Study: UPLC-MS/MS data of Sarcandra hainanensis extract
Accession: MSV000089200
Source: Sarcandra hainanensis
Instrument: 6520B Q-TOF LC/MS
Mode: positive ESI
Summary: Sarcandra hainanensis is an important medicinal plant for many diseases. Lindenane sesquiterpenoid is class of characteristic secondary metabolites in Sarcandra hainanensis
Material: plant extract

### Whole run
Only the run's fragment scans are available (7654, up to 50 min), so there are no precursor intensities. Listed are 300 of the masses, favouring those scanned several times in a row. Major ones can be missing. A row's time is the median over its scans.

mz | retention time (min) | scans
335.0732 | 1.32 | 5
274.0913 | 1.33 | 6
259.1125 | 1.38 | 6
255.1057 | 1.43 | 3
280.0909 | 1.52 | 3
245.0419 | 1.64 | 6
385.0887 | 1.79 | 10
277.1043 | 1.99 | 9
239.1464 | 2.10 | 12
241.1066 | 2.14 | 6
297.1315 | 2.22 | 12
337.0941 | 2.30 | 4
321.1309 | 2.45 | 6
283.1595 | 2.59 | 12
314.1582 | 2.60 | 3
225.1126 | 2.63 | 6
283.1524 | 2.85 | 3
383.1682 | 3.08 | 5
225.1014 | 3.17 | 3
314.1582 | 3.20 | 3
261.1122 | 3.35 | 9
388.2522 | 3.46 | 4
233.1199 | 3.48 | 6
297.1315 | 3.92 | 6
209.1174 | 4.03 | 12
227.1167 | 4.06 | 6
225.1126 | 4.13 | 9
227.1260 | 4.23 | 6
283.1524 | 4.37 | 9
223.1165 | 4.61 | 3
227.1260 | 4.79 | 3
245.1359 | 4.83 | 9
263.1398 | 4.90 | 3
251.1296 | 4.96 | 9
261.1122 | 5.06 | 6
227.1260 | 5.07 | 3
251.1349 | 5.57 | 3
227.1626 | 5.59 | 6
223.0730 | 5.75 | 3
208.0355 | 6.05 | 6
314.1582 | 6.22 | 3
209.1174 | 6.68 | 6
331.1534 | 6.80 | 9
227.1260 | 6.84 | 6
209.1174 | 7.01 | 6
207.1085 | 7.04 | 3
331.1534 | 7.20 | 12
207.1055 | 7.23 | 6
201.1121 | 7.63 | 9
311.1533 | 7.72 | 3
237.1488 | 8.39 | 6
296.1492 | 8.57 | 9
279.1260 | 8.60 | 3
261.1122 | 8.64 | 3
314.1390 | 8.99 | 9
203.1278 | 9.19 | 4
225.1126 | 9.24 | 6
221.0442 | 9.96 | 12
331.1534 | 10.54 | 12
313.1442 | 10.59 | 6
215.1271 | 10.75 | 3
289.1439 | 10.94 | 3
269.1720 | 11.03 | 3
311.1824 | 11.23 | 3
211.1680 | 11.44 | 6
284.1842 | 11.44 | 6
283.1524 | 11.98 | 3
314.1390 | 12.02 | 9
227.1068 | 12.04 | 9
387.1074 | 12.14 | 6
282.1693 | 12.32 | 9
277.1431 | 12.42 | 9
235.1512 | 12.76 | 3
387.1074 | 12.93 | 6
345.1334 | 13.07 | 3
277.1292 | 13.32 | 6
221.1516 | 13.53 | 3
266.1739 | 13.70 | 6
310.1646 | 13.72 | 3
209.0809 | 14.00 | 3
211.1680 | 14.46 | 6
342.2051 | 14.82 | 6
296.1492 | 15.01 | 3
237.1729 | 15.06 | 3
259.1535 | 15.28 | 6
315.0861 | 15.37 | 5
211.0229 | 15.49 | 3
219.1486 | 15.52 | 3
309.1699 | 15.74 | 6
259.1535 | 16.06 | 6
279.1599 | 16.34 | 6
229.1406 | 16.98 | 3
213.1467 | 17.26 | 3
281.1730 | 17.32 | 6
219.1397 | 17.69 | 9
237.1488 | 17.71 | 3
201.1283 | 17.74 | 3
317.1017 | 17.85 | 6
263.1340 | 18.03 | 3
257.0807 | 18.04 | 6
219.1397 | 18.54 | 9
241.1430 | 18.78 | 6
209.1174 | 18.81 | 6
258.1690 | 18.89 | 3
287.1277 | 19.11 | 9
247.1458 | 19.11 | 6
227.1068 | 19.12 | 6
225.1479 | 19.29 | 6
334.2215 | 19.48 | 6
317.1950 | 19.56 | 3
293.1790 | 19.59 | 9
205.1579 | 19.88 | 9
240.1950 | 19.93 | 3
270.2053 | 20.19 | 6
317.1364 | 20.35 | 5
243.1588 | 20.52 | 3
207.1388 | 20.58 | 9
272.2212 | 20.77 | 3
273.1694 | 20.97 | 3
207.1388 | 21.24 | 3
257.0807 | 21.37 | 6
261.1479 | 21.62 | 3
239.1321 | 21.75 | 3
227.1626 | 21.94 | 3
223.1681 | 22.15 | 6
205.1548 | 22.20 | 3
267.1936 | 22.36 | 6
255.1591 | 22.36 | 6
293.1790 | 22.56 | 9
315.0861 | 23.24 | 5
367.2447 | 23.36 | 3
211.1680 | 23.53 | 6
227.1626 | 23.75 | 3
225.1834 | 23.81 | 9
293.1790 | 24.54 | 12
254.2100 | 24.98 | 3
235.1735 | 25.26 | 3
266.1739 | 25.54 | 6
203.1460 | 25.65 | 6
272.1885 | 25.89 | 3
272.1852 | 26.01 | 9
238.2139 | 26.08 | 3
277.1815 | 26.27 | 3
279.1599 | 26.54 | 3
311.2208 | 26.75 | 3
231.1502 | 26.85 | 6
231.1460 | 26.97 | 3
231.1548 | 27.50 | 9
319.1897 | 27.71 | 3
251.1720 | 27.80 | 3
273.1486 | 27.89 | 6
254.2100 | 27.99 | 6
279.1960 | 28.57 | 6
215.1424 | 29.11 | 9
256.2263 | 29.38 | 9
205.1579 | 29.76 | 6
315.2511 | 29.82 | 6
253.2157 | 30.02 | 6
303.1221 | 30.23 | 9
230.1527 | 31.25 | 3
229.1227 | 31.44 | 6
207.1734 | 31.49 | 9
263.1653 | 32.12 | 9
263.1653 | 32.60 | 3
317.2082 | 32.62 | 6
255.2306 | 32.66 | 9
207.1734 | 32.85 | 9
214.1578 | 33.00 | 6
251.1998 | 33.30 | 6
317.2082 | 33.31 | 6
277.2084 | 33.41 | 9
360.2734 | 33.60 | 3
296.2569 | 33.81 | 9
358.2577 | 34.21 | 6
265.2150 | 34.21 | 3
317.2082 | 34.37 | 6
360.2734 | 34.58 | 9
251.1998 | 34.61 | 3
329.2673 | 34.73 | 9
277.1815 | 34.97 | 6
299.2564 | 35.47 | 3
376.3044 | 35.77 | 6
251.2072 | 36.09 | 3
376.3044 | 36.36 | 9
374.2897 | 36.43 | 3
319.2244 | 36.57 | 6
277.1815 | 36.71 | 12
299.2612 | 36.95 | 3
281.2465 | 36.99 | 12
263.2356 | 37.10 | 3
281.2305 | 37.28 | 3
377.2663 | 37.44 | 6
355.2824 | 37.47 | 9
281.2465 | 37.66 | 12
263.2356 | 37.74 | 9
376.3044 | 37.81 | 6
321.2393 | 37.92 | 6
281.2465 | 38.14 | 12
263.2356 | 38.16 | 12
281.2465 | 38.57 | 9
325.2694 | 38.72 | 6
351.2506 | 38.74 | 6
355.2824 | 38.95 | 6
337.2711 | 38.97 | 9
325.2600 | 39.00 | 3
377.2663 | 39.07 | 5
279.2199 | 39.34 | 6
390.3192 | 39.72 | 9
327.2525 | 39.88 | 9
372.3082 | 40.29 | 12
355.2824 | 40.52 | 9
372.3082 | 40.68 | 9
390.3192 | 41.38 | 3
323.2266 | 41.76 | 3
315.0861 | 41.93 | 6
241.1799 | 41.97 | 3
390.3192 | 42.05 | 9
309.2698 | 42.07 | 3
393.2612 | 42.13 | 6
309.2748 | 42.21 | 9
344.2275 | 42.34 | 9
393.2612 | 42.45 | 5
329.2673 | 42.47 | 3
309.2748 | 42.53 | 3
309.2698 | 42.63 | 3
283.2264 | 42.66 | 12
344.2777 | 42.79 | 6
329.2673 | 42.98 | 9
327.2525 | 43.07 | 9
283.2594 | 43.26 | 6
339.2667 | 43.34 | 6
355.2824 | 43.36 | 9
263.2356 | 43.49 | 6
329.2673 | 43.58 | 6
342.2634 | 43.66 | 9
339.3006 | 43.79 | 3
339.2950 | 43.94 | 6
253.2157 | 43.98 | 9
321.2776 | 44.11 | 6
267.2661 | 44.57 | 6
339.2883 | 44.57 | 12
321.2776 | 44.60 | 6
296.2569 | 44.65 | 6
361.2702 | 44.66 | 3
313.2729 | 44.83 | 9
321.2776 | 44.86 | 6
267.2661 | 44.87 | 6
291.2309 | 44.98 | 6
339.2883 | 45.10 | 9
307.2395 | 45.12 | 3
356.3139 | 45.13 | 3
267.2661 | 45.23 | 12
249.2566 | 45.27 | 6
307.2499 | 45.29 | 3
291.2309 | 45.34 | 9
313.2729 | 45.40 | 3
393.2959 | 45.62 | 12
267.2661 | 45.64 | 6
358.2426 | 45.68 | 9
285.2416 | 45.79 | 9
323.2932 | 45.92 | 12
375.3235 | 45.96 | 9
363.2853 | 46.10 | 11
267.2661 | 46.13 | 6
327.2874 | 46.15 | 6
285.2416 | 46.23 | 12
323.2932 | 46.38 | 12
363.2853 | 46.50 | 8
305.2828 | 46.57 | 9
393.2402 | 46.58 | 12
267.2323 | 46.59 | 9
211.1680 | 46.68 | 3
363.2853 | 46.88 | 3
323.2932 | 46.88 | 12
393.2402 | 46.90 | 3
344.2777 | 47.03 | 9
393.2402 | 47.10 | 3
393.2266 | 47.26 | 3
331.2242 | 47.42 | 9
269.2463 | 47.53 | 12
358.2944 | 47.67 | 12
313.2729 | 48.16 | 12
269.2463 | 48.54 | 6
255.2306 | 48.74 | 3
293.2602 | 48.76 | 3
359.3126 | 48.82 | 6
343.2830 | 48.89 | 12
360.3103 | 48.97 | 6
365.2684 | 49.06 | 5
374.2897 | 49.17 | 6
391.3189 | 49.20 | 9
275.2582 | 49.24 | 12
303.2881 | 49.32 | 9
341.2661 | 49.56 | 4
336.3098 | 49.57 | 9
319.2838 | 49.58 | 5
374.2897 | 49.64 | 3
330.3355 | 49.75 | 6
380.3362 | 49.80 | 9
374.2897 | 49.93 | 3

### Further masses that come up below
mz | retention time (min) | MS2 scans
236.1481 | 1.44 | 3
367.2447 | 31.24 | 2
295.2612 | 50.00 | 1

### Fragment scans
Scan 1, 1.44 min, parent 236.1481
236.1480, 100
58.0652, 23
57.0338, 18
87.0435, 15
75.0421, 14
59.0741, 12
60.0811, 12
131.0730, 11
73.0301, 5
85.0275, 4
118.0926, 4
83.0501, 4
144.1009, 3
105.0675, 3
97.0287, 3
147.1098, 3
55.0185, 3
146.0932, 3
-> Likely C[N+](C)(C)C(CCOCC(O)CO)C(=O)[O-] (C10H21NO5, [M+H]+). Estimated probability 0.72.
Possible structures for C10H21NO5 [M+H]+ (probability):
C[N+](C)(C)C(CCOCC(O)CO)C(=O)[O-]: 72%
other: 28%
Peak assignments:
55.0185 = C3H3O+
57.0338 = C3H5O+
58.0652 = C3H8N+
60.0811 = C3H10N+ protonated trimethylamine
75.0421 = C3H7O2+
83.0501 = C5H7O+
85.0275 = C4H5O2+
87.0435 = C4H7O2+
97.0287 = C5H5O2+
144.1009 = C7H14NO2+ (*CCC(C(=O)[O-])[N+](C)(C)C)
236.1480 = C10H22NO5+ precursor

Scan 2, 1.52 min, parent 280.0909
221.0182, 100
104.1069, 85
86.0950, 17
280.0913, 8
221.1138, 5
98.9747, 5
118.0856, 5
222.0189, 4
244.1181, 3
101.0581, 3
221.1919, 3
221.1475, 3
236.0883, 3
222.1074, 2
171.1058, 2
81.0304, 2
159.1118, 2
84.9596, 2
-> Best structure, with high confidence: Glycero-3-phosphocholine, C[N+](C)(C)CCOP(=O)([O-])OCC(O)CO (C8H20NO6P, [M+Na]+). Estimated probability 0.95.
Possible structures for C8H20NO6P [M+Na]+ (probability):
Glycero-3-phosphocholine, C[N+](C)(C)CCOP(=O)([O-])OCC(O)CO: 95%
other: 5%
Peak assignments:
86.0950 = C5H12N+
104.1069 = C5H14NO+ choline
118.0856 = C5H12NO2+
221.0182 = C5H11NaO6P+ (*CCOP(=O)([O-])OCC(O)CO)
280.0913 = C8H20NNaO6P+ precursor

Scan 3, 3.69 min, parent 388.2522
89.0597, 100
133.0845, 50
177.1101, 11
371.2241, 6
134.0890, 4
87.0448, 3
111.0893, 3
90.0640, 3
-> Likely Octaethylene glycol, OCCOCCOCCOCCOCCOCCOCCOCCO (C16H34O9, [M+NH4]+). Estimated probability 0.89.
Possible structures for C16H34O9 [M+NH4]+ (probability):
Octaethylene glycol, OCCOCCOCCOCCOCCOCCOCCOCCO: 89%
other: 11%
Peak assignments:
89.0597 = C4H9O2+ (*CCOCCO)
133.0845 = C6H13O3+ (*CCOCCOCCO)
177.1101 = C8H17O4+ (*CCOCCOCCOCCO)
371.2241 = C16H35O9+ (NH3 lost)

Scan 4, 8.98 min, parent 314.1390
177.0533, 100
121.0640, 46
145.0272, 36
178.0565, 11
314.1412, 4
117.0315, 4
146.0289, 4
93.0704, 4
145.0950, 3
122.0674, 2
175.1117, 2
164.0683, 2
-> Putatively feruloyltyramine (C18H19NO4, [M+H]+): c1(C=CC(O)=NCCc2ccc(O)cc2)ccc(O)c(OC)c1.
Peak assignments:
93.0704 = C7H9+
117.0315 = C8H5O+
121.0640 = C8H9O+ (*CCc1ccc(O)cc1)
145.0272 = C9H5O2+
177.0533 = C10H9O3+

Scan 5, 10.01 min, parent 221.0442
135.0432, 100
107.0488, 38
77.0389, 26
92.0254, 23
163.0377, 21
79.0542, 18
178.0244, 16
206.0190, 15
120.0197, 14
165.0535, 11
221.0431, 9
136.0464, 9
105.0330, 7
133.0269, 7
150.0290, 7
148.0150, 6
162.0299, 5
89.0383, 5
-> Ion C11H9O5+, likely [M+H]+ of C11H8O5; structure open. Estimated probability 0.96.
Possible structures for C11H8O5 [M+H]+ (probability):
COc1cc2ccc(=O)oc2c2c1OCO2: 26%
5-methoxy-[1,3]dioxolo[4,5-h]chromen-8-one, COc1cc2c(c3oc(=O)ccc13)OCO2: 12%
8-Methoxy-6,7-methylenedioxycoumarin, COc1c2c(cc3ccc(=O)oc13)OCO2: 9%
4-methoxy-[1,3]dioxolo[4,5-f]chromen-7-one, COc1cc2oc(=O)ccc2c2c1OCO2: 5%
other: 48%
Peak assignments:
77.0389 = C6H5+
89.0383 = C7H5+
105.0330 = C7H5O+
107.0488 = C7H7O+
133.0269 = C8H5O2+ (C3H4O3 lost)
135.0432 = C8H7O2+ (C3H2O3 lost)
163.0377 = C9H7O3+ (C2H2O2 lost)
165.0535 = C9H9O3+ (C2O2 lost)
221.0431 = C11H9O5+ precursor

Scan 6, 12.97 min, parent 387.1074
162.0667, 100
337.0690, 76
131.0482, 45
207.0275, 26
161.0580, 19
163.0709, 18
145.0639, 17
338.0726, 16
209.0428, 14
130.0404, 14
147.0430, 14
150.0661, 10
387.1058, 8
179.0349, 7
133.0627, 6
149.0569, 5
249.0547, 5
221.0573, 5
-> Neutral formula C20H18O8 ([M+H]+); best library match Cleomiscosin A, SMILES COc1cc(C2Oc3c(OC)cc4ccc(=O)oc4c3OC2CO)ccc1O.
Peak assignments:
131.0482 = C9H7O+
133.0627 = C9H9O+
145.0639 = C10H9O+
147.0430 = C9H7O2+
161.0580 = C10H9O2+
207.0275 = C10H7O5+
209.0428 = C10H9O5+
221.0573 = C15H9O2+
249.0547 = C16H9O3+
337.0690 = C19H13O6+
387.1058 = C20H19O8+ precursor

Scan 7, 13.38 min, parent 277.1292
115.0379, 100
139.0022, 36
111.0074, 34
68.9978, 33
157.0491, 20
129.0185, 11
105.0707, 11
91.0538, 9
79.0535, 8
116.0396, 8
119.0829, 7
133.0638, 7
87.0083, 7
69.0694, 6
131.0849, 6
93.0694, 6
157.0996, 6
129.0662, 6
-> Likely Triethyl citrate, CCOC(=O)CC(O)(CC(=O)OCC)C(=O)OCC or a close isomer (C12H20O7, [M+H]+). This scan alone may not settle the call. Estimated probability 0.89.
Possible structures for C12H20O7 [M+H]+ (probability):
Triethyl citrate, CCOC(=O)CC(O)(CC(=O)OCC)C(=O)OCC: 44%
2,5-diethoxy-3-ethoxycarbonyl-5-oxopentanoic acid, CCOC(=O)CC(C(=O)OCC)C(OCC)C(=O)O: 5%
CCOC(=O)C1OC(C)(OCC)OC1C(=O)OCC: 3%
other: 48%
Peak assignments:
68.9978 = C3HO2+
69.0694 = C5H9+
79.0535 = C6H7+
87.0083 = C3H3O3+
91.0538 = C7H7+
93.0694 = C7H9+
105.0707 = C8H9+
111.0074 = C5H3O3+
115.0379 = C5H7O3+
129.0185 = C5H5O4+
133.0638 = C9H9O+
157.0491 = C7H9O4+

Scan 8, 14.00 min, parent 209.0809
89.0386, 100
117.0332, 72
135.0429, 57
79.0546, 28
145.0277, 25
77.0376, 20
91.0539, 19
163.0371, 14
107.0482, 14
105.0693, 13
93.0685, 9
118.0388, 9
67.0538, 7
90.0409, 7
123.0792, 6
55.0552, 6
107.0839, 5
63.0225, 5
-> C11H12O4, [M+H]+: Ethyl caffeate or an isomer (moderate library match). CCOC(=O)C=Cc1ccc(O)c(O)c1.
Peak assignments:
77.0376 = C6H5+
79.0546 = C6H7+
89.0386 = C7H5+
91.0539 = C7H7+
107.0482 = C7H7O+
117.0332 = C8H5O+ (C3H8O3 lost)
135.0429 = C8H7O2+ (C3H6O2 lost)
145.0277 = C9H5O2+
163.0371 = C9H7O3+ (C2H6O lost)

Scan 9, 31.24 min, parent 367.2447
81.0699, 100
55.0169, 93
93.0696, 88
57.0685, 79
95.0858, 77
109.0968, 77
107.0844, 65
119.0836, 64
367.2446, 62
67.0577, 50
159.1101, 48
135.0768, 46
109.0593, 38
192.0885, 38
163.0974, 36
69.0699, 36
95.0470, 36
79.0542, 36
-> A weak lead: FA 19:1;O3, C19H36O5, [M+Na]+. This ion alone may not settle the call. Estimated probability 0.67.
Peak assignments:
55.0169 = C3H3O+
57.0685 = C4H9+
69.0699 = C5H9+
79.0542 = C6H7+
81.0699 = C6H9+
93.0696 = C7H9+
95.0470 = C4H8NaO+
95.0858 = C7H11+
107.0844 = C8H11+
135.0768 = C7H12NaO+
367.2446 = C19H36NaO5+ precursor

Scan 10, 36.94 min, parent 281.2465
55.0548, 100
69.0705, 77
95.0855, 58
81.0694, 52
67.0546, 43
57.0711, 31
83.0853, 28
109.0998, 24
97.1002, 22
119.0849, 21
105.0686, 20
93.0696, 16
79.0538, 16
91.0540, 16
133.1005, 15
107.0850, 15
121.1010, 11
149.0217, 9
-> C18H32O2, seen as [M+H]+: FA 18:2.
Peak assignments:
55.0548 = C4H7+
57.0711 = C4H9+
67.0546 = C5H7+
69.0705 = C5H9+
79.0538 = C6H7+
81.0694 = C6H9+
83.0853 = C6H11+
91.0540 = C7H7+
93.0696 = C7H9+
95.0855 = C7H11+
97.1002 = C7H13+
105.0686 = C8H9+
107.0850 = C8H11+
109.0998 = C8H13+
119.0849 = C9H11+

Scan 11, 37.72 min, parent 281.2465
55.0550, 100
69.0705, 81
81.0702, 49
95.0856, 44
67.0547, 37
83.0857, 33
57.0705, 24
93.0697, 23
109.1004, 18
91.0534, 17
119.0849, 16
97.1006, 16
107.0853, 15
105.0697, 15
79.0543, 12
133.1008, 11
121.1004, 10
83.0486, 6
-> FA 18:2, C18H32O2, [M+H]+ (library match).
Peak assignments:
55.0550 = C4H7+
57.0705 = C4H9+
67.0547 = C5H7+
69.0705 = C5H9+
79.0543 = C6H7+
81.0702 = C6H9+
83.0486 = C5H7O+
83.0857 = C6H11+
91.0534 = C7H7+
93.0697 = C7H9+
95.0856 = C7H11+
97.1006 = C7H13+
105.0697 = C8H9+
107.0853 = C8H11+
109.1004 = C8H13+
119.0849 = C9H11+

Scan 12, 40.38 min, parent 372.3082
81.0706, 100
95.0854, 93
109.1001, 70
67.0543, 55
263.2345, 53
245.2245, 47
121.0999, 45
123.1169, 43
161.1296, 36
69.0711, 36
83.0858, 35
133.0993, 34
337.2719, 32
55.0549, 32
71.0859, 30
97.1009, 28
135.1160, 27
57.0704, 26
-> Level 3: C21H38O4 | [M+NH4]+ | MG 18:2 or isomer.
Peak assignments:
71.0859 = C5H11+
81.0706 = C6H9+
83.0858 = C6H11+
95.0854 = C7H11+
97.1009 = C7H13+
109.1001 = C8H13+
123.1169 = C9H15+
135.1160 = C10H15+
245.2245 = C18H29+
263.2345 = C18H31O+
337.2719 = C21H37O3+ (H2O + NH3 lost)

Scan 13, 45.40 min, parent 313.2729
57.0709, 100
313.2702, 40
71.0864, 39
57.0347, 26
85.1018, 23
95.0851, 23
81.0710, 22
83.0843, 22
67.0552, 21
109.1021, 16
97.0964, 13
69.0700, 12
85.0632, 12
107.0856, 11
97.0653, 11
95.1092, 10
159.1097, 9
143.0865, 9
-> Probably MG 16:0, C19H38O4, as [M+H-H2O]+. Estimated probability 0.87.
Peak assignments:
57.0347 = C3H5O+
57.0709 = C4H9+
67.0552 = C5H7+
69.0700 = C5H9+
71.0864 = C5H11+
81.0710 = C6H9+
83.0843 = C6H11+
85.0632 = C5H9O+
85.1018 = C6H13+
95.0851 = C7H11+
97.0653 = C6H9O+
107.0856 = C8H11+
109.1021 = C8H13+
313.2702 = C19H37O3+ precursor

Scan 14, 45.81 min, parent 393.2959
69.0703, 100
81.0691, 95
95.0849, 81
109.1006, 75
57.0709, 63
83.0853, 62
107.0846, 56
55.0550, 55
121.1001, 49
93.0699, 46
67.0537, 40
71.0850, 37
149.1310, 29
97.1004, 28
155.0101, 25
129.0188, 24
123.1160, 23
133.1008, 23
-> Level 3: related to FA 20:3;O2, with +C4H6 (+54.0470 Da). So [M+H]+ of C24H40O4. The scaffold is a hypothesis.
Peak assignments:
55.0550 = C4H7+
57.0709 = C4H9+
67.0537 = C5H7+
69.0703 = C5H9+
71.0850 = C5H11+
81.0691 = C6H9+
83.0853 = C6H11+
93.0699 = C7H9+
95.0849 = C7H11+
97.1004 = C7H13+
107.0846 = C8H11+
109.1006 = C8H13+
123.1160 = C9H15+
149.1310 = C11H17+

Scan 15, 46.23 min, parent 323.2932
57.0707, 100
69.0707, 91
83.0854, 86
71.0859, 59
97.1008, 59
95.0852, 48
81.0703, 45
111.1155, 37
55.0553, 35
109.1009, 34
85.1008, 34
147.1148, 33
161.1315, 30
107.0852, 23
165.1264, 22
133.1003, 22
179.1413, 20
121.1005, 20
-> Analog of FA 18:2; mass difference +42.0470, +C3H6. So [M+H]+ of C21H38O2. Suggests C3H6 more (longer chain). The link is tentative.
Peak assignments:
57.0707 = C4H9+
69.0707 = C5H9+
71.0859 = C5H11+
81.0703 = C6H9+
83.0854 = C6H11+
85.1008 = C6H13+
95.0852 = C7H11+
97.1008 = C7H13+
107.0852 = C8H11+
109.1009 = C8H13+
111.1155 = C8H15+
147.1148 = C11H15+
161.1315 = C12H17+
165.1264 = C11H17O+
179.1413 = C12H19O+

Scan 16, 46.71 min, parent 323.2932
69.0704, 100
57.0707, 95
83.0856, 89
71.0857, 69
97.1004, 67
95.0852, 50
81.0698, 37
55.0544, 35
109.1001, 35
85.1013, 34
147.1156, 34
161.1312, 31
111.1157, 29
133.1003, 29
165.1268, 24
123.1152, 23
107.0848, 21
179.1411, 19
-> Level 3: related to FA 18:2, with +C3H6 (+42.0470 Da). Likely C21H38O2, observed as [M+H]+. Most simply C3H6 more (longer chain), position undetermined. The scaffold is a hypothesis.
Peak assignments:
57.0707 = C4H9+
69.0704 = C5H9+
71.0857 = C5H11+
81.0698 = C6H9+
83.0856 = C6H11+
85.1013 = C6H13+
95.0852 = C7H11+
97.1004 = C7H13+
107.0848 = C8H11+
109.1001 = C8H13+
111.1157 = C8H15+
123.1152 = C9H15+
147.1156 = C11H15+
161.1312 = C12H17+
165.1268 = C11H17O+
179.1411 = C12H19O+

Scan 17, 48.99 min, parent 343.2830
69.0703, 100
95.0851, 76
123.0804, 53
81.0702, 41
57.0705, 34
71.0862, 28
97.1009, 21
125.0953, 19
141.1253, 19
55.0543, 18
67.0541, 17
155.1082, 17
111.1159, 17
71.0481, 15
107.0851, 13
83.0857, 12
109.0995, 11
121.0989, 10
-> Level 3: related to FA 16:1, with +C4H8O2 (+88.0524 Da). Ion C20H39O4+, neutral C20H38O4. Treat the relationship as a lead only.
Peak assignments:
55.0543 = C4H7+
57.0705 = C4H9+
67.0541 = C5H7+
69.0703 = C5H9+
71.0481 = C4H7O+
71.0862 = C5H11+
81.0702 = C6H9+
83.0857 = C6H11+
95.0851 = C7H11+
97.1009 = C7H13+
107.0851 = C8H11+
109.0995 = C8H13+
111.1159 = C8H15+
125.0953 = C8H13O+

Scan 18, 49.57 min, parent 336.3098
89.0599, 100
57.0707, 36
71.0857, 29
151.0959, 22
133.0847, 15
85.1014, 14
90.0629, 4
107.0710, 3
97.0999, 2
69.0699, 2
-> Likely Triethylene Glycol Monododecyl Ether, CCCCCCCCCCCCOCCOCCOCCO or a close isomer (C18H38O4, [M+NH4]+). Estimated probability 0.79.
Peak assignments:
57.0707 = C4H9+
71.0857 = C5H11+
85.1014 = C6H13+
151.0959 = C6H15O4+

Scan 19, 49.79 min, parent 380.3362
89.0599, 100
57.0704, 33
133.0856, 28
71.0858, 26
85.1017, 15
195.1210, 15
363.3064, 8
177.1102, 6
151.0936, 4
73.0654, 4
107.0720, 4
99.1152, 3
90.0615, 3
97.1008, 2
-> Likely 3,6,9,12-Tetraoxatetracosan-1-ol, CCCCCCCCCCCCOCCOCCOCCOCCO or a close isomer (C20H42O5, [M+NH4]+). Estimated probability 0.81.
Peak assignments:
57.0704 = C4H9+
71.0858 = C5H11+
85.1017 = C6H13+
195.1210 = C8H19O5+
363.3064 = C20H43O5+ (NH3 lost)

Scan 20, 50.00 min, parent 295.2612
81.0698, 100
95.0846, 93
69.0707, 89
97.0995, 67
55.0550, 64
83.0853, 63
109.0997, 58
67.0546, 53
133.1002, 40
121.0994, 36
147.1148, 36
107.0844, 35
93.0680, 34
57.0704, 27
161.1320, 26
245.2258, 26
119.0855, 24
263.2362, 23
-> A weak lead: FA 18:1;O methyl ester, C19H36O3, [M+H-H2O]+. Estimated probability 0.65.
Peak assignments:
55.0550 = C4H7+
57.0704 = C4H9+
67.0546 = C5H7+
69.0707 = C5H9+
81.0698 = C6H9+
83.0853 = C6H11+
93.0680 = C7H9+
95.0846 = C7H11+
97.0995 = C7H13+
107.0844 = C8H11+
109.0997 = C8H13+
119.0855 = C9H11+
147.1148 = C11H15+
161.1320 = C12H17+
245.2258 = C18H29+
263.2362 = C18H31O+ (CH4O lost)

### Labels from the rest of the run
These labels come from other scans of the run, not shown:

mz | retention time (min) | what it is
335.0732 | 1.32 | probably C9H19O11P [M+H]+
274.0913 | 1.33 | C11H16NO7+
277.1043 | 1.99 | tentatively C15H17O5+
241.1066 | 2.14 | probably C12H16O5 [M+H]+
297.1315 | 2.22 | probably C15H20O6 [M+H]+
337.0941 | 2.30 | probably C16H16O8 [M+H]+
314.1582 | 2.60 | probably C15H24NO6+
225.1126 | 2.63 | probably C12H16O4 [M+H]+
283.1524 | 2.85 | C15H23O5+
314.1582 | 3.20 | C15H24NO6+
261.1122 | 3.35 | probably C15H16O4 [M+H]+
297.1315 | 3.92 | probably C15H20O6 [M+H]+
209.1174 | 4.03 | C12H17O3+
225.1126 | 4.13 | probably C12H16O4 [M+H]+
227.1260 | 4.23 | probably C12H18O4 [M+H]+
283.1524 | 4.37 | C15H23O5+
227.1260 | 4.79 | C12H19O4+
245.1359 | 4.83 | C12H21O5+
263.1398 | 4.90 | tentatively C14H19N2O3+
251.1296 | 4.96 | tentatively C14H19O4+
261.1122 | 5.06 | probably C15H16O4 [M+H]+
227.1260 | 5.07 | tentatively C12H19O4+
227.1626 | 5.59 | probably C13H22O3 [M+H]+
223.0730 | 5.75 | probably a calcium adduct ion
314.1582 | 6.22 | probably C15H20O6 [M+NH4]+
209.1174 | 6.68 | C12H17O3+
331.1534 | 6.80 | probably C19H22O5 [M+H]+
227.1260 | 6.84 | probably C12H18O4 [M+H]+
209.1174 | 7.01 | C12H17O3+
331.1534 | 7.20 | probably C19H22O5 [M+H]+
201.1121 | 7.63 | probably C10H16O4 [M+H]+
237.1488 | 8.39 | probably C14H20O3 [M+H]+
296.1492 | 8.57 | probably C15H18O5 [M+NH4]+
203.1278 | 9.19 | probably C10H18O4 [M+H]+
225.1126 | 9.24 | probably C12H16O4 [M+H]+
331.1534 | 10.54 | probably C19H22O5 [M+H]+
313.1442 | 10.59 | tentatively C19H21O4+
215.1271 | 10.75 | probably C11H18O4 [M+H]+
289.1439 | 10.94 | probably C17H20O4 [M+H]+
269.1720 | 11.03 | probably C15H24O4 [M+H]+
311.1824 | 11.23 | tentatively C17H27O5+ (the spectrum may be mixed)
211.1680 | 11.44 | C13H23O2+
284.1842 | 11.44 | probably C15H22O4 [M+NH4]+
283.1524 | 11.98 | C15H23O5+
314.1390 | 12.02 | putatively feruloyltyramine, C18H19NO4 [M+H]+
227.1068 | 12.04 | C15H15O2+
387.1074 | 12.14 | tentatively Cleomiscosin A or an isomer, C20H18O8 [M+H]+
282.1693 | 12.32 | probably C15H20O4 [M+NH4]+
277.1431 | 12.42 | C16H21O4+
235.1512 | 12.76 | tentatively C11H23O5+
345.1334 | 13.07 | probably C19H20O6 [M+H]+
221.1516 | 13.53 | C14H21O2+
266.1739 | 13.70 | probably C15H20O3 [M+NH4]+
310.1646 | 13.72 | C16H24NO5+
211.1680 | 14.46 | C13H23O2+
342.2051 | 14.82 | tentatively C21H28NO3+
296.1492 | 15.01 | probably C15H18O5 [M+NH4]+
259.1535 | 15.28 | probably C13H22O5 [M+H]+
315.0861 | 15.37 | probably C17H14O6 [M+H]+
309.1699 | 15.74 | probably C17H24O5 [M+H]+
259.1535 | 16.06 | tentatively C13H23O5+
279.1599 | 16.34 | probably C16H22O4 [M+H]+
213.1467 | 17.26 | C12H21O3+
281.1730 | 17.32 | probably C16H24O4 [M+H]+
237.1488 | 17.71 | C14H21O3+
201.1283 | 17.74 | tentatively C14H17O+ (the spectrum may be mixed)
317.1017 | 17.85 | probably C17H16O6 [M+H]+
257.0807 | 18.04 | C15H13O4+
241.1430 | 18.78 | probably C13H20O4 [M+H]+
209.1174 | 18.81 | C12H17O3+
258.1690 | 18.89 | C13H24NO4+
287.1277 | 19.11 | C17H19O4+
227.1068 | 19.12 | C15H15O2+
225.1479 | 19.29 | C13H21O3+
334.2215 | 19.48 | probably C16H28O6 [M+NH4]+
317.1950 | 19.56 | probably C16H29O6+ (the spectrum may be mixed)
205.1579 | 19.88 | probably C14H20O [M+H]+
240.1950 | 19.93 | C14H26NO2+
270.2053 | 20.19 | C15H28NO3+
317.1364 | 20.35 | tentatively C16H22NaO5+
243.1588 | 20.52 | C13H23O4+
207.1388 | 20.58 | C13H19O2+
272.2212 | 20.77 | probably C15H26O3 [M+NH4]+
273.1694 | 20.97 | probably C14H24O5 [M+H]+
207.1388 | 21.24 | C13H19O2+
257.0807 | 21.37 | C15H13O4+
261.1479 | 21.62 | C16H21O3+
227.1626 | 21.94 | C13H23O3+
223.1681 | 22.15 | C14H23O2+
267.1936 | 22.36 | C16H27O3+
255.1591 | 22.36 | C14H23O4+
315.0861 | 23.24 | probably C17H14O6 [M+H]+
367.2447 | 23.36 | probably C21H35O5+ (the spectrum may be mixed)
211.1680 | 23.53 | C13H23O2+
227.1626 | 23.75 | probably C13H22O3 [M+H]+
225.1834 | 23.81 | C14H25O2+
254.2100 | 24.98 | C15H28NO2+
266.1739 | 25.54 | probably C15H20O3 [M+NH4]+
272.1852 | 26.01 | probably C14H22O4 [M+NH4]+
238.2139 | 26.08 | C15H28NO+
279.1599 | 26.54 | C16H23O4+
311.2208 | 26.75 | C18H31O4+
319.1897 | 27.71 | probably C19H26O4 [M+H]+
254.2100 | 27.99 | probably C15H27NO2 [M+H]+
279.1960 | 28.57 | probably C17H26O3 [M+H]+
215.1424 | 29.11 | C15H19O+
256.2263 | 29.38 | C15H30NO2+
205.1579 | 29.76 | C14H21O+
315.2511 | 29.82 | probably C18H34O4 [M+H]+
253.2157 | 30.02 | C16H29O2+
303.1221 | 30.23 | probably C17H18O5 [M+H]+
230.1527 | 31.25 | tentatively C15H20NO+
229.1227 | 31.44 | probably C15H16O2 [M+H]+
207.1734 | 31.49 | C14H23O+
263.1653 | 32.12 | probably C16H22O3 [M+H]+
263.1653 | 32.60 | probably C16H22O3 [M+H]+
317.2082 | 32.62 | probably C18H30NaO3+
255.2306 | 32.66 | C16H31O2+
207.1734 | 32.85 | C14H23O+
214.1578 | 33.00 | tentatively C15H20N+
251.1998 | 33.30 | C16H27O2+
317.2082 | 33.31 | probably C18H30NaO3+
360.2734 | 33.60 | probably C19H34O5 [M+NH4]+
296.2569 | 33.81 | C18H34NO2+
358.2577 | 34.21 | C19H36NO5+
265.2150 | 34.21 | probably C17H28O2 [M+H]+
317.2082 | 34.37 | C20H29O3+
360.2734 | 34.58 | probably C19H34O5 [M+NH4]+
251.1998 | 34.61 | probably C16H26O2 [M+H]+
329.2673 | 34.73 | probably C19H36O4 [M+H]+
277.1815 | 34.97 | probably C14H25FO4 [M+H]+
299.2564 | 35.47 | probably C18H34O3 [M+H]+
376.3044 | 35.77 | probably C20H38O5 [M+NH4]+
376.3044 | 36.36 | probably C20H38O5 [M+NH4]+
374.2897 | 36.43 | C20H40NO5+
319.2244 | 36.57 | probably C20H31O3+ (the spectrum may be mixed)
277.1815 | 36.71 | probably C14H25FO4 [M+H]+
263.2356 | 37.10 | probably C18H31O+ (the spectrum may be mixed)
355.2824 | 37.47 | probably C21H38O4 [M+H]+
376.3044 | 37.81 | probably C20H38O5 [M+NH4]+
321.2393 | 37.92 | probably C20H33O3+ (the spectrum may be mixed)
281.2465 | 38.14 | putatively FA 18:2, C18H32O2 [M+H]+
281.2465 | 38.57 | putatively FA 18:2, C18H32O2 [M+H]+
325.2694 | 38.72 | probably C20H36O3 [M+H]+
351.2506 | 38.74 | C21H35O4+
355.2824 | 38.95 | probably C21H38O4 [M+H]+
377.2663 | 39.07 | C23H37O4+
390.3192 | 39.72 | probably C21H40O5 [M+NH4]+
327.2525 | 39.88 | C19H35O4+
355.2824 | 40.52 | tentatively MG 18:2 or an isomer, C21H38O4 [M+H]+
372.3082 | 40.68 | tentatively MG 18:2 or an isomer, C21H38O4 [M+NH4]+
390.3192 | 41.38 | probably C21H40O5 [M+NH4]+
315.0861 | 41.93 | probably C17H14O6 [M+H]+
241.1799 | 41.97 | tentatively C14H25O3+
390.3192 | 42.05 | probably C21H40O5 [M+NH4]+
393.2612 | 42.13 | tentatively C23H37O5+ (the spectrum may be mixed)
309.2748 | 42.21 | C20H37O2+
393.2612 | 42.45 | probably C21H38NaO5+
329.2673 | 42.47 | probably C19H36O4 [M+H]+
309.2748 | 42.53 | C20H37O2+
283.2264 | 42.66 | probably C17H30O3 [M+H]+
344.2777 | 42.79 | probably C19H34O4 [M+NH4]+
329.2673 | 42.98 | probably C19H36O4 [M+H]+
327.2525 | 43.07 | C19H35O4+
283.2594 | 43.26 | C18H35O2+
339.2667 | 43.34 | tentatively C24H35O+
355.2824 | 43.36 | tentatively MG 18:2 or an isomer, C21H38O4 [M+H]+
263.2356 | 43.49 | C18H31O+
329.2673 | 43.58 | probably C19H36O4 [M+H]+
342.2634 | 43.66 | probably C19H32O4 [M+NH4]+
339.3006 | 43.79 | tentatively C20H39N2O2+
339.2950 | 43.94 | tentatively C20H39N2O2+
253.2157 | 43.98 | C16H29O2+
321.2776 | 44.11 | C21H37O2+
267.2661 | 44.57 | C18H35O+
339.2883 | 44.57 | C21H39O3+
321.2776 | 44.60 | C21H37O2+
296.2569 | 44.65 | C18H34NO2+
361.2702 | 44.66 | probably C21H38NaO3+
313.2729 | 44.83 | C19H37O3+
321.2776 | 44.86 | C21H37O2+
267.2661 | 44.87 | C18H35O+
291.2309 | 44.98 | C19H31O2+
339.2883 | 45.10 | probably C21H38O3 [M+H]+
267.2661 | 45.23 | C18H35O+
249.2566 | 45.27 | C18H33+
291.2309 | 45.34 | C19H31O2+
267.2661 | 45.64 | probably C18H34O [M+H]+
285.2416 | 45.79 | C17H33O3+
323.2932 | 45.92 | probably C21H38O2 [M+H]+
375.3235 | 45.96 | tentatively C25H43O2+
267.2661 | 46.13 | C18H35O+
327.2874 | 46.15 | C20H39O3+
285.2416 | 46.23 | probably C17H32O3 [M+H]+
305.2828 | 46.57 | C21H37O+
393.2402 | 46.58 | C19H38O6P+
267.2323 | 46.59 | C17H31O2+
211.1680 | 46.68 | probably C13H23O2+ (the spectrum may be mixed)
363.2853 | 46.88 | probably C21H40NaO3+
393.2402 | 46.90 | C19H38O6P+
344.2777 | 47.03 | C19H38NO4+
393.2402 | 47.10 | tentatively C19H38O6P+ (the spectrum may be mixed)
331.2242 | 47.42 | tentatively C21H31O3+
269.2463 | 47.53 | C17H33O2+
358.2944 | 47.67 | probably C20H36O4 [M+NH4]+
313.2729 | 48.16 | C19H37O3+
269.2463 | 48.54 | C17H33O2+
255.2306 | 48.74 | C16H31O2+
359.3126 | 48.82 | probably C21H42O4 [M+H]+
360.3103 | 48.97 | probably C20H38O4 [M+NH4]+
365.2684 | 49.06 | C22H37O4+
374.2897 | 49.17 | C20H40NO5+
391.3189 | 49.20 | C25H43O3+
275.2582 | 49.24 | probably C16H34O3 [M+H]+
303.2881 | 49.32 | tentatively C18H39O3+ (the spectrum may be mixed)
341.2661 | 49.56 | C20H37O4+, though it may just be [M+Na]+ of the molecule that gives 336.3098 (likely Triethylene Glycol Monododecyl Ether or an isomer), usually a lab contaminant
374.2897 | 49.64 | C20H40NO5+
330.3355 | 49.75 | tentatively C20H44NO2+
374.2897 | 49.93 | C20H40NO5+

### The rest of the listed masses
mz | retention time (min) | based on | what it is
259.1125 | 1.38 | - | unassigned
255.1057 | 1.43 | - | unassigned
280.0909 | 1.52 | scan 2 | Glycero-3-phosphocholine, C8H20NO6P [M+Na]+
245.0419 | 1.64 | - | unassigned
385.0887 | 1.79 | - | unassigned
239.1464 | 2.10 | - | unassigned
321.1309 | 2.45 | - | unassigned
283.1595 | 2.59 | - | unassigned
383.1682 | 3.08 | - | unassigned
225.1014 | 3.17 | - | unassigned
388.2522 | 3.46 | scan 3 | likely Octaethylene glycol, C16H34O9 [M+NH4]+, usually a lab contaminant
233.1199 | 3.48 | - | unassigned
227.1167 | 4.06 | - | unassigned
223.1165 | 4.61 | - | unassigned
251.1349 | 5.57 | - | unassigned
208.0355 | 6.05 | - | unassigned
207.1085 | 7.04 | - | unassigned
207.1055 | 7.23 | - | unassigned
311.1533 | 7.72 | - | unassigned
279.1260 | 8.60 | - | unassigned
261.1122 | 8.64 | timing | probably [M+H-H2O]+ of the molecule that gives 296.1492 (C15H18O5)
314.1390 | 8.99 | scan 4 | putatively feruloyltyramine, C18H19NO4 [M+H]+
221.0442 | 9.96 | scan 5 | probably C11H8O5 [M+H]+
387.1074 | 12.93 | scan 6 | putatively Cleomiscosin A, C20H18O8 [M+H]+
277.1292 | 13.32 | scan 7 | likely Triethyl citrate or an isomer, C12H20O7 [M+H]+, usually a lab contaminant
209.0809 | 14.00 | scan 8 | tentatively Ethyl caffeate or an isomer, C11H12O4 [M+H]+
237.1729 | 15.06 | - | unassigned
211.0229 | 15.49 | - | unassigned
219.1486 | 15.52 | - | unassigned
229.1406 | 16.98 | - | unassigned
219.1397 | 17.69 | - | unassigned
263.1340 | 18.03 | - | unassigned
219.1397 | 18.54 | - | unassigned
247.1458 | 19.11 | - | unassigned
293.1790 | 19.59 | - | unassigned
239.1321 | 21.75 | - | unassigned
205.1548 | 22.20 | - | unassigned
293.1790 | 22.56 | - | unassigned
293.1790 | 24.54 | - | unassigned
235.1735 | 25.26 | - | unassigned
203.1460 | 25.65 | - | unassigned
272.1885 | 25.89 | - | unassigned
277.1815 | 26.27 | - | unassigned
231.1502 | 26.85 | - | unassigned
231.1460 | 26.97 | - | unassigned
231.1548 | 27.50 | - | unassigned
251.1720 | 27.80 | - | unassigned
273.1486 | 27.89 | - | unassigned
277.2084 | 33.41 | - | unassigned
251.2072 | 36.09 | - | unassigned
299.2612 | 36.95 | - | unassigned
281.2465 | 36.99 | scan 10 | putatively FA 18:2, C18H32O2 [M+H]+
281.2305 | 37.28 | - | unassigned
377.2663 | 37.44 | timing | probably [M+Na]+ of the molecule that gives 355.2824 (C21H38O4)
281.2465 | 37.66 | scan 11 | putatively FA 18:2, C18H32O2 [M+H]+
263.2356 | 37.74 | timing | probably [M+H-H2O]+ of the molecule that gives 281.2465 (putatively FA 18:2)
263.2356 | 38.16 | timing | probably [M+H-H2O]+ of the molecule that gives 281.2465 (putatively FA 18:2)
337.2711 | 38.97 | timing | probably [M+H-H2O]+ of the molecule that gives 355.2824 (C21H38O4)
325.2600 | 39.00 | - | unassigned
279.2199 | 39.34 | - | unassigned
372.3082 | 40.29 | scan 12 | tentatively MG 18:2 or an isomer, C21H38O4 [M+NH4]+
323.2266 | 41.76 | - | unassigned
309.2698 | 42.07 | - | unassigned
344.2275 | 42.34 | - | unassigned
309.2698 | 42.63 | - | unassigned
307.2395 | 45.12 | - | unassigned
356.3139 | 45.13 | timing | probably [M+NH4]+ of the molecule that gives 339.2883 (C21H38O3)
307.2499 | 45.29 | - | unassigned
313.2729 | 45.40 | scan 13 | likely MG 16:0, C19H38O4 [M+H-H2O]+
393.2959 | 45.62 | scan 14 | probably C24H40O4 [M+H]+
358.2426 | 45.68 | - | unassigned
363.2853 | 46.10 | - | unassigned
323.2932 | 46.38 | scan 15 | probably C21H38O2 [M+H]+
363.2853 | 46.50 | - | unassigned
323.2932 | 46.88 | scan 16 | probably C21H38O2 [M+H]+
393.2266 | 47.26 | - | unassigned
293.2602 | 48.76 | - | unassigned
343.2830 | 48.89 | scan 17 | C20H39O4+
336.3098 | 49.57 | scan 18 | likely Triethylene Glycol Monododecyl Ether or an isomer, C18H38O4 [M+NH4]+, usually a lab contaminant
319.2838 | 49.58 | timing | probably [M+H]+ of the molecule that gives 336.3098 (likely Triethylene Glycol Monododecyl Ether or an isomer), usually a lab contaminant
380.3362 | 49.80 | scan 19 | likely 3,6,9,12-Tetraoxatetracosan-1-ol or an isomer, C20H42O5 [M+NH4]+, usually a lab contaminant
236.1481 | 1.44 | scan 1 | likely C[N+](C)(C)C(CCOCC(O)CO)C(=O)[O-], C10H21NO5 [M+H]+
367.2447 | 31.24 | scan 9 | tentatively FA 19:1;O3, C19H36O5 [M+Na]+
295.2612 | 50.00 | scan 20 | tentatively FA 18:1;O methyl ester, C19H36O3 [M+H-H2O]+

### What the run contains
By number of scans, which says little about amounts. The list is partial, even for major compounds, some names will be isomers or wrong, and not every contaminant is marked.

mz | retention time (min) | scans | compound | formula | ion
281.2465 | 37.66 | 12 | putatively FA 18:2 | C18H32O2 | [M+H]+
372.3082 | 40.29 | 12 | tentatively MG 18:2 or an isomer | C21H38O4 | [M+NH4]+
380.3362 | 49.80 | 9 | likely 3,6,9,12-Tetraoxatetracosan-1-ol or an isomer, usually a lab contaminant | C20H42O5 | [M+NH4]+
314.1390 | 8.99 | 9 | putatively feruloyltyramine | C18H19NO4 | [M+H]+
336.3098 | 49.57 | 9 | likely Triethylene Glycol Monododecyl Ether or an isomer, usually a lab contaminant | C18H38O4 | [M+NH4]+
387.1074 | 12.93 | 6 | putatively Cleomiscosin A | C20H18O8 | [M+H]+
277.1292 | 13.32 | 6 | likely Triethyl citrate or an isomer, usually a lab contaminant | C12H20O7 | [M+H]+
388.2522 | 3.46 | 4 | likely Octaethylene glycol, usually a lab contaminant | C16H34O9 | [M+NH4]+
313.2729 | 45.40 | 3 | likely MG 16:0 | C19H38O4 | [M+H-H2O]+
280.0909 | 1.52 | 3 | Glycero-3-phosphocholine | C8H20NO6P | [M+Na]+
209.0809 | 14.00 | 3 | tentatively Ethyl caffeate or an isomer | C11H12O4 | [M+H]+
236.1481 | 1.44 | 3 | likely C[N+](C)(C)C(CCOCC(O)CO)C(=O)[O-] | C10H21NO5 | [M+H]+
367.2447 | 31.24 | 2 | tentatively FA 19:1;O3 | C19H36O5 | [M+Na]+
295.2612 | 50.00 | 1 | tentatively FA 18:1;O methyl ester | C19H36O3 | [M+H-H2O]+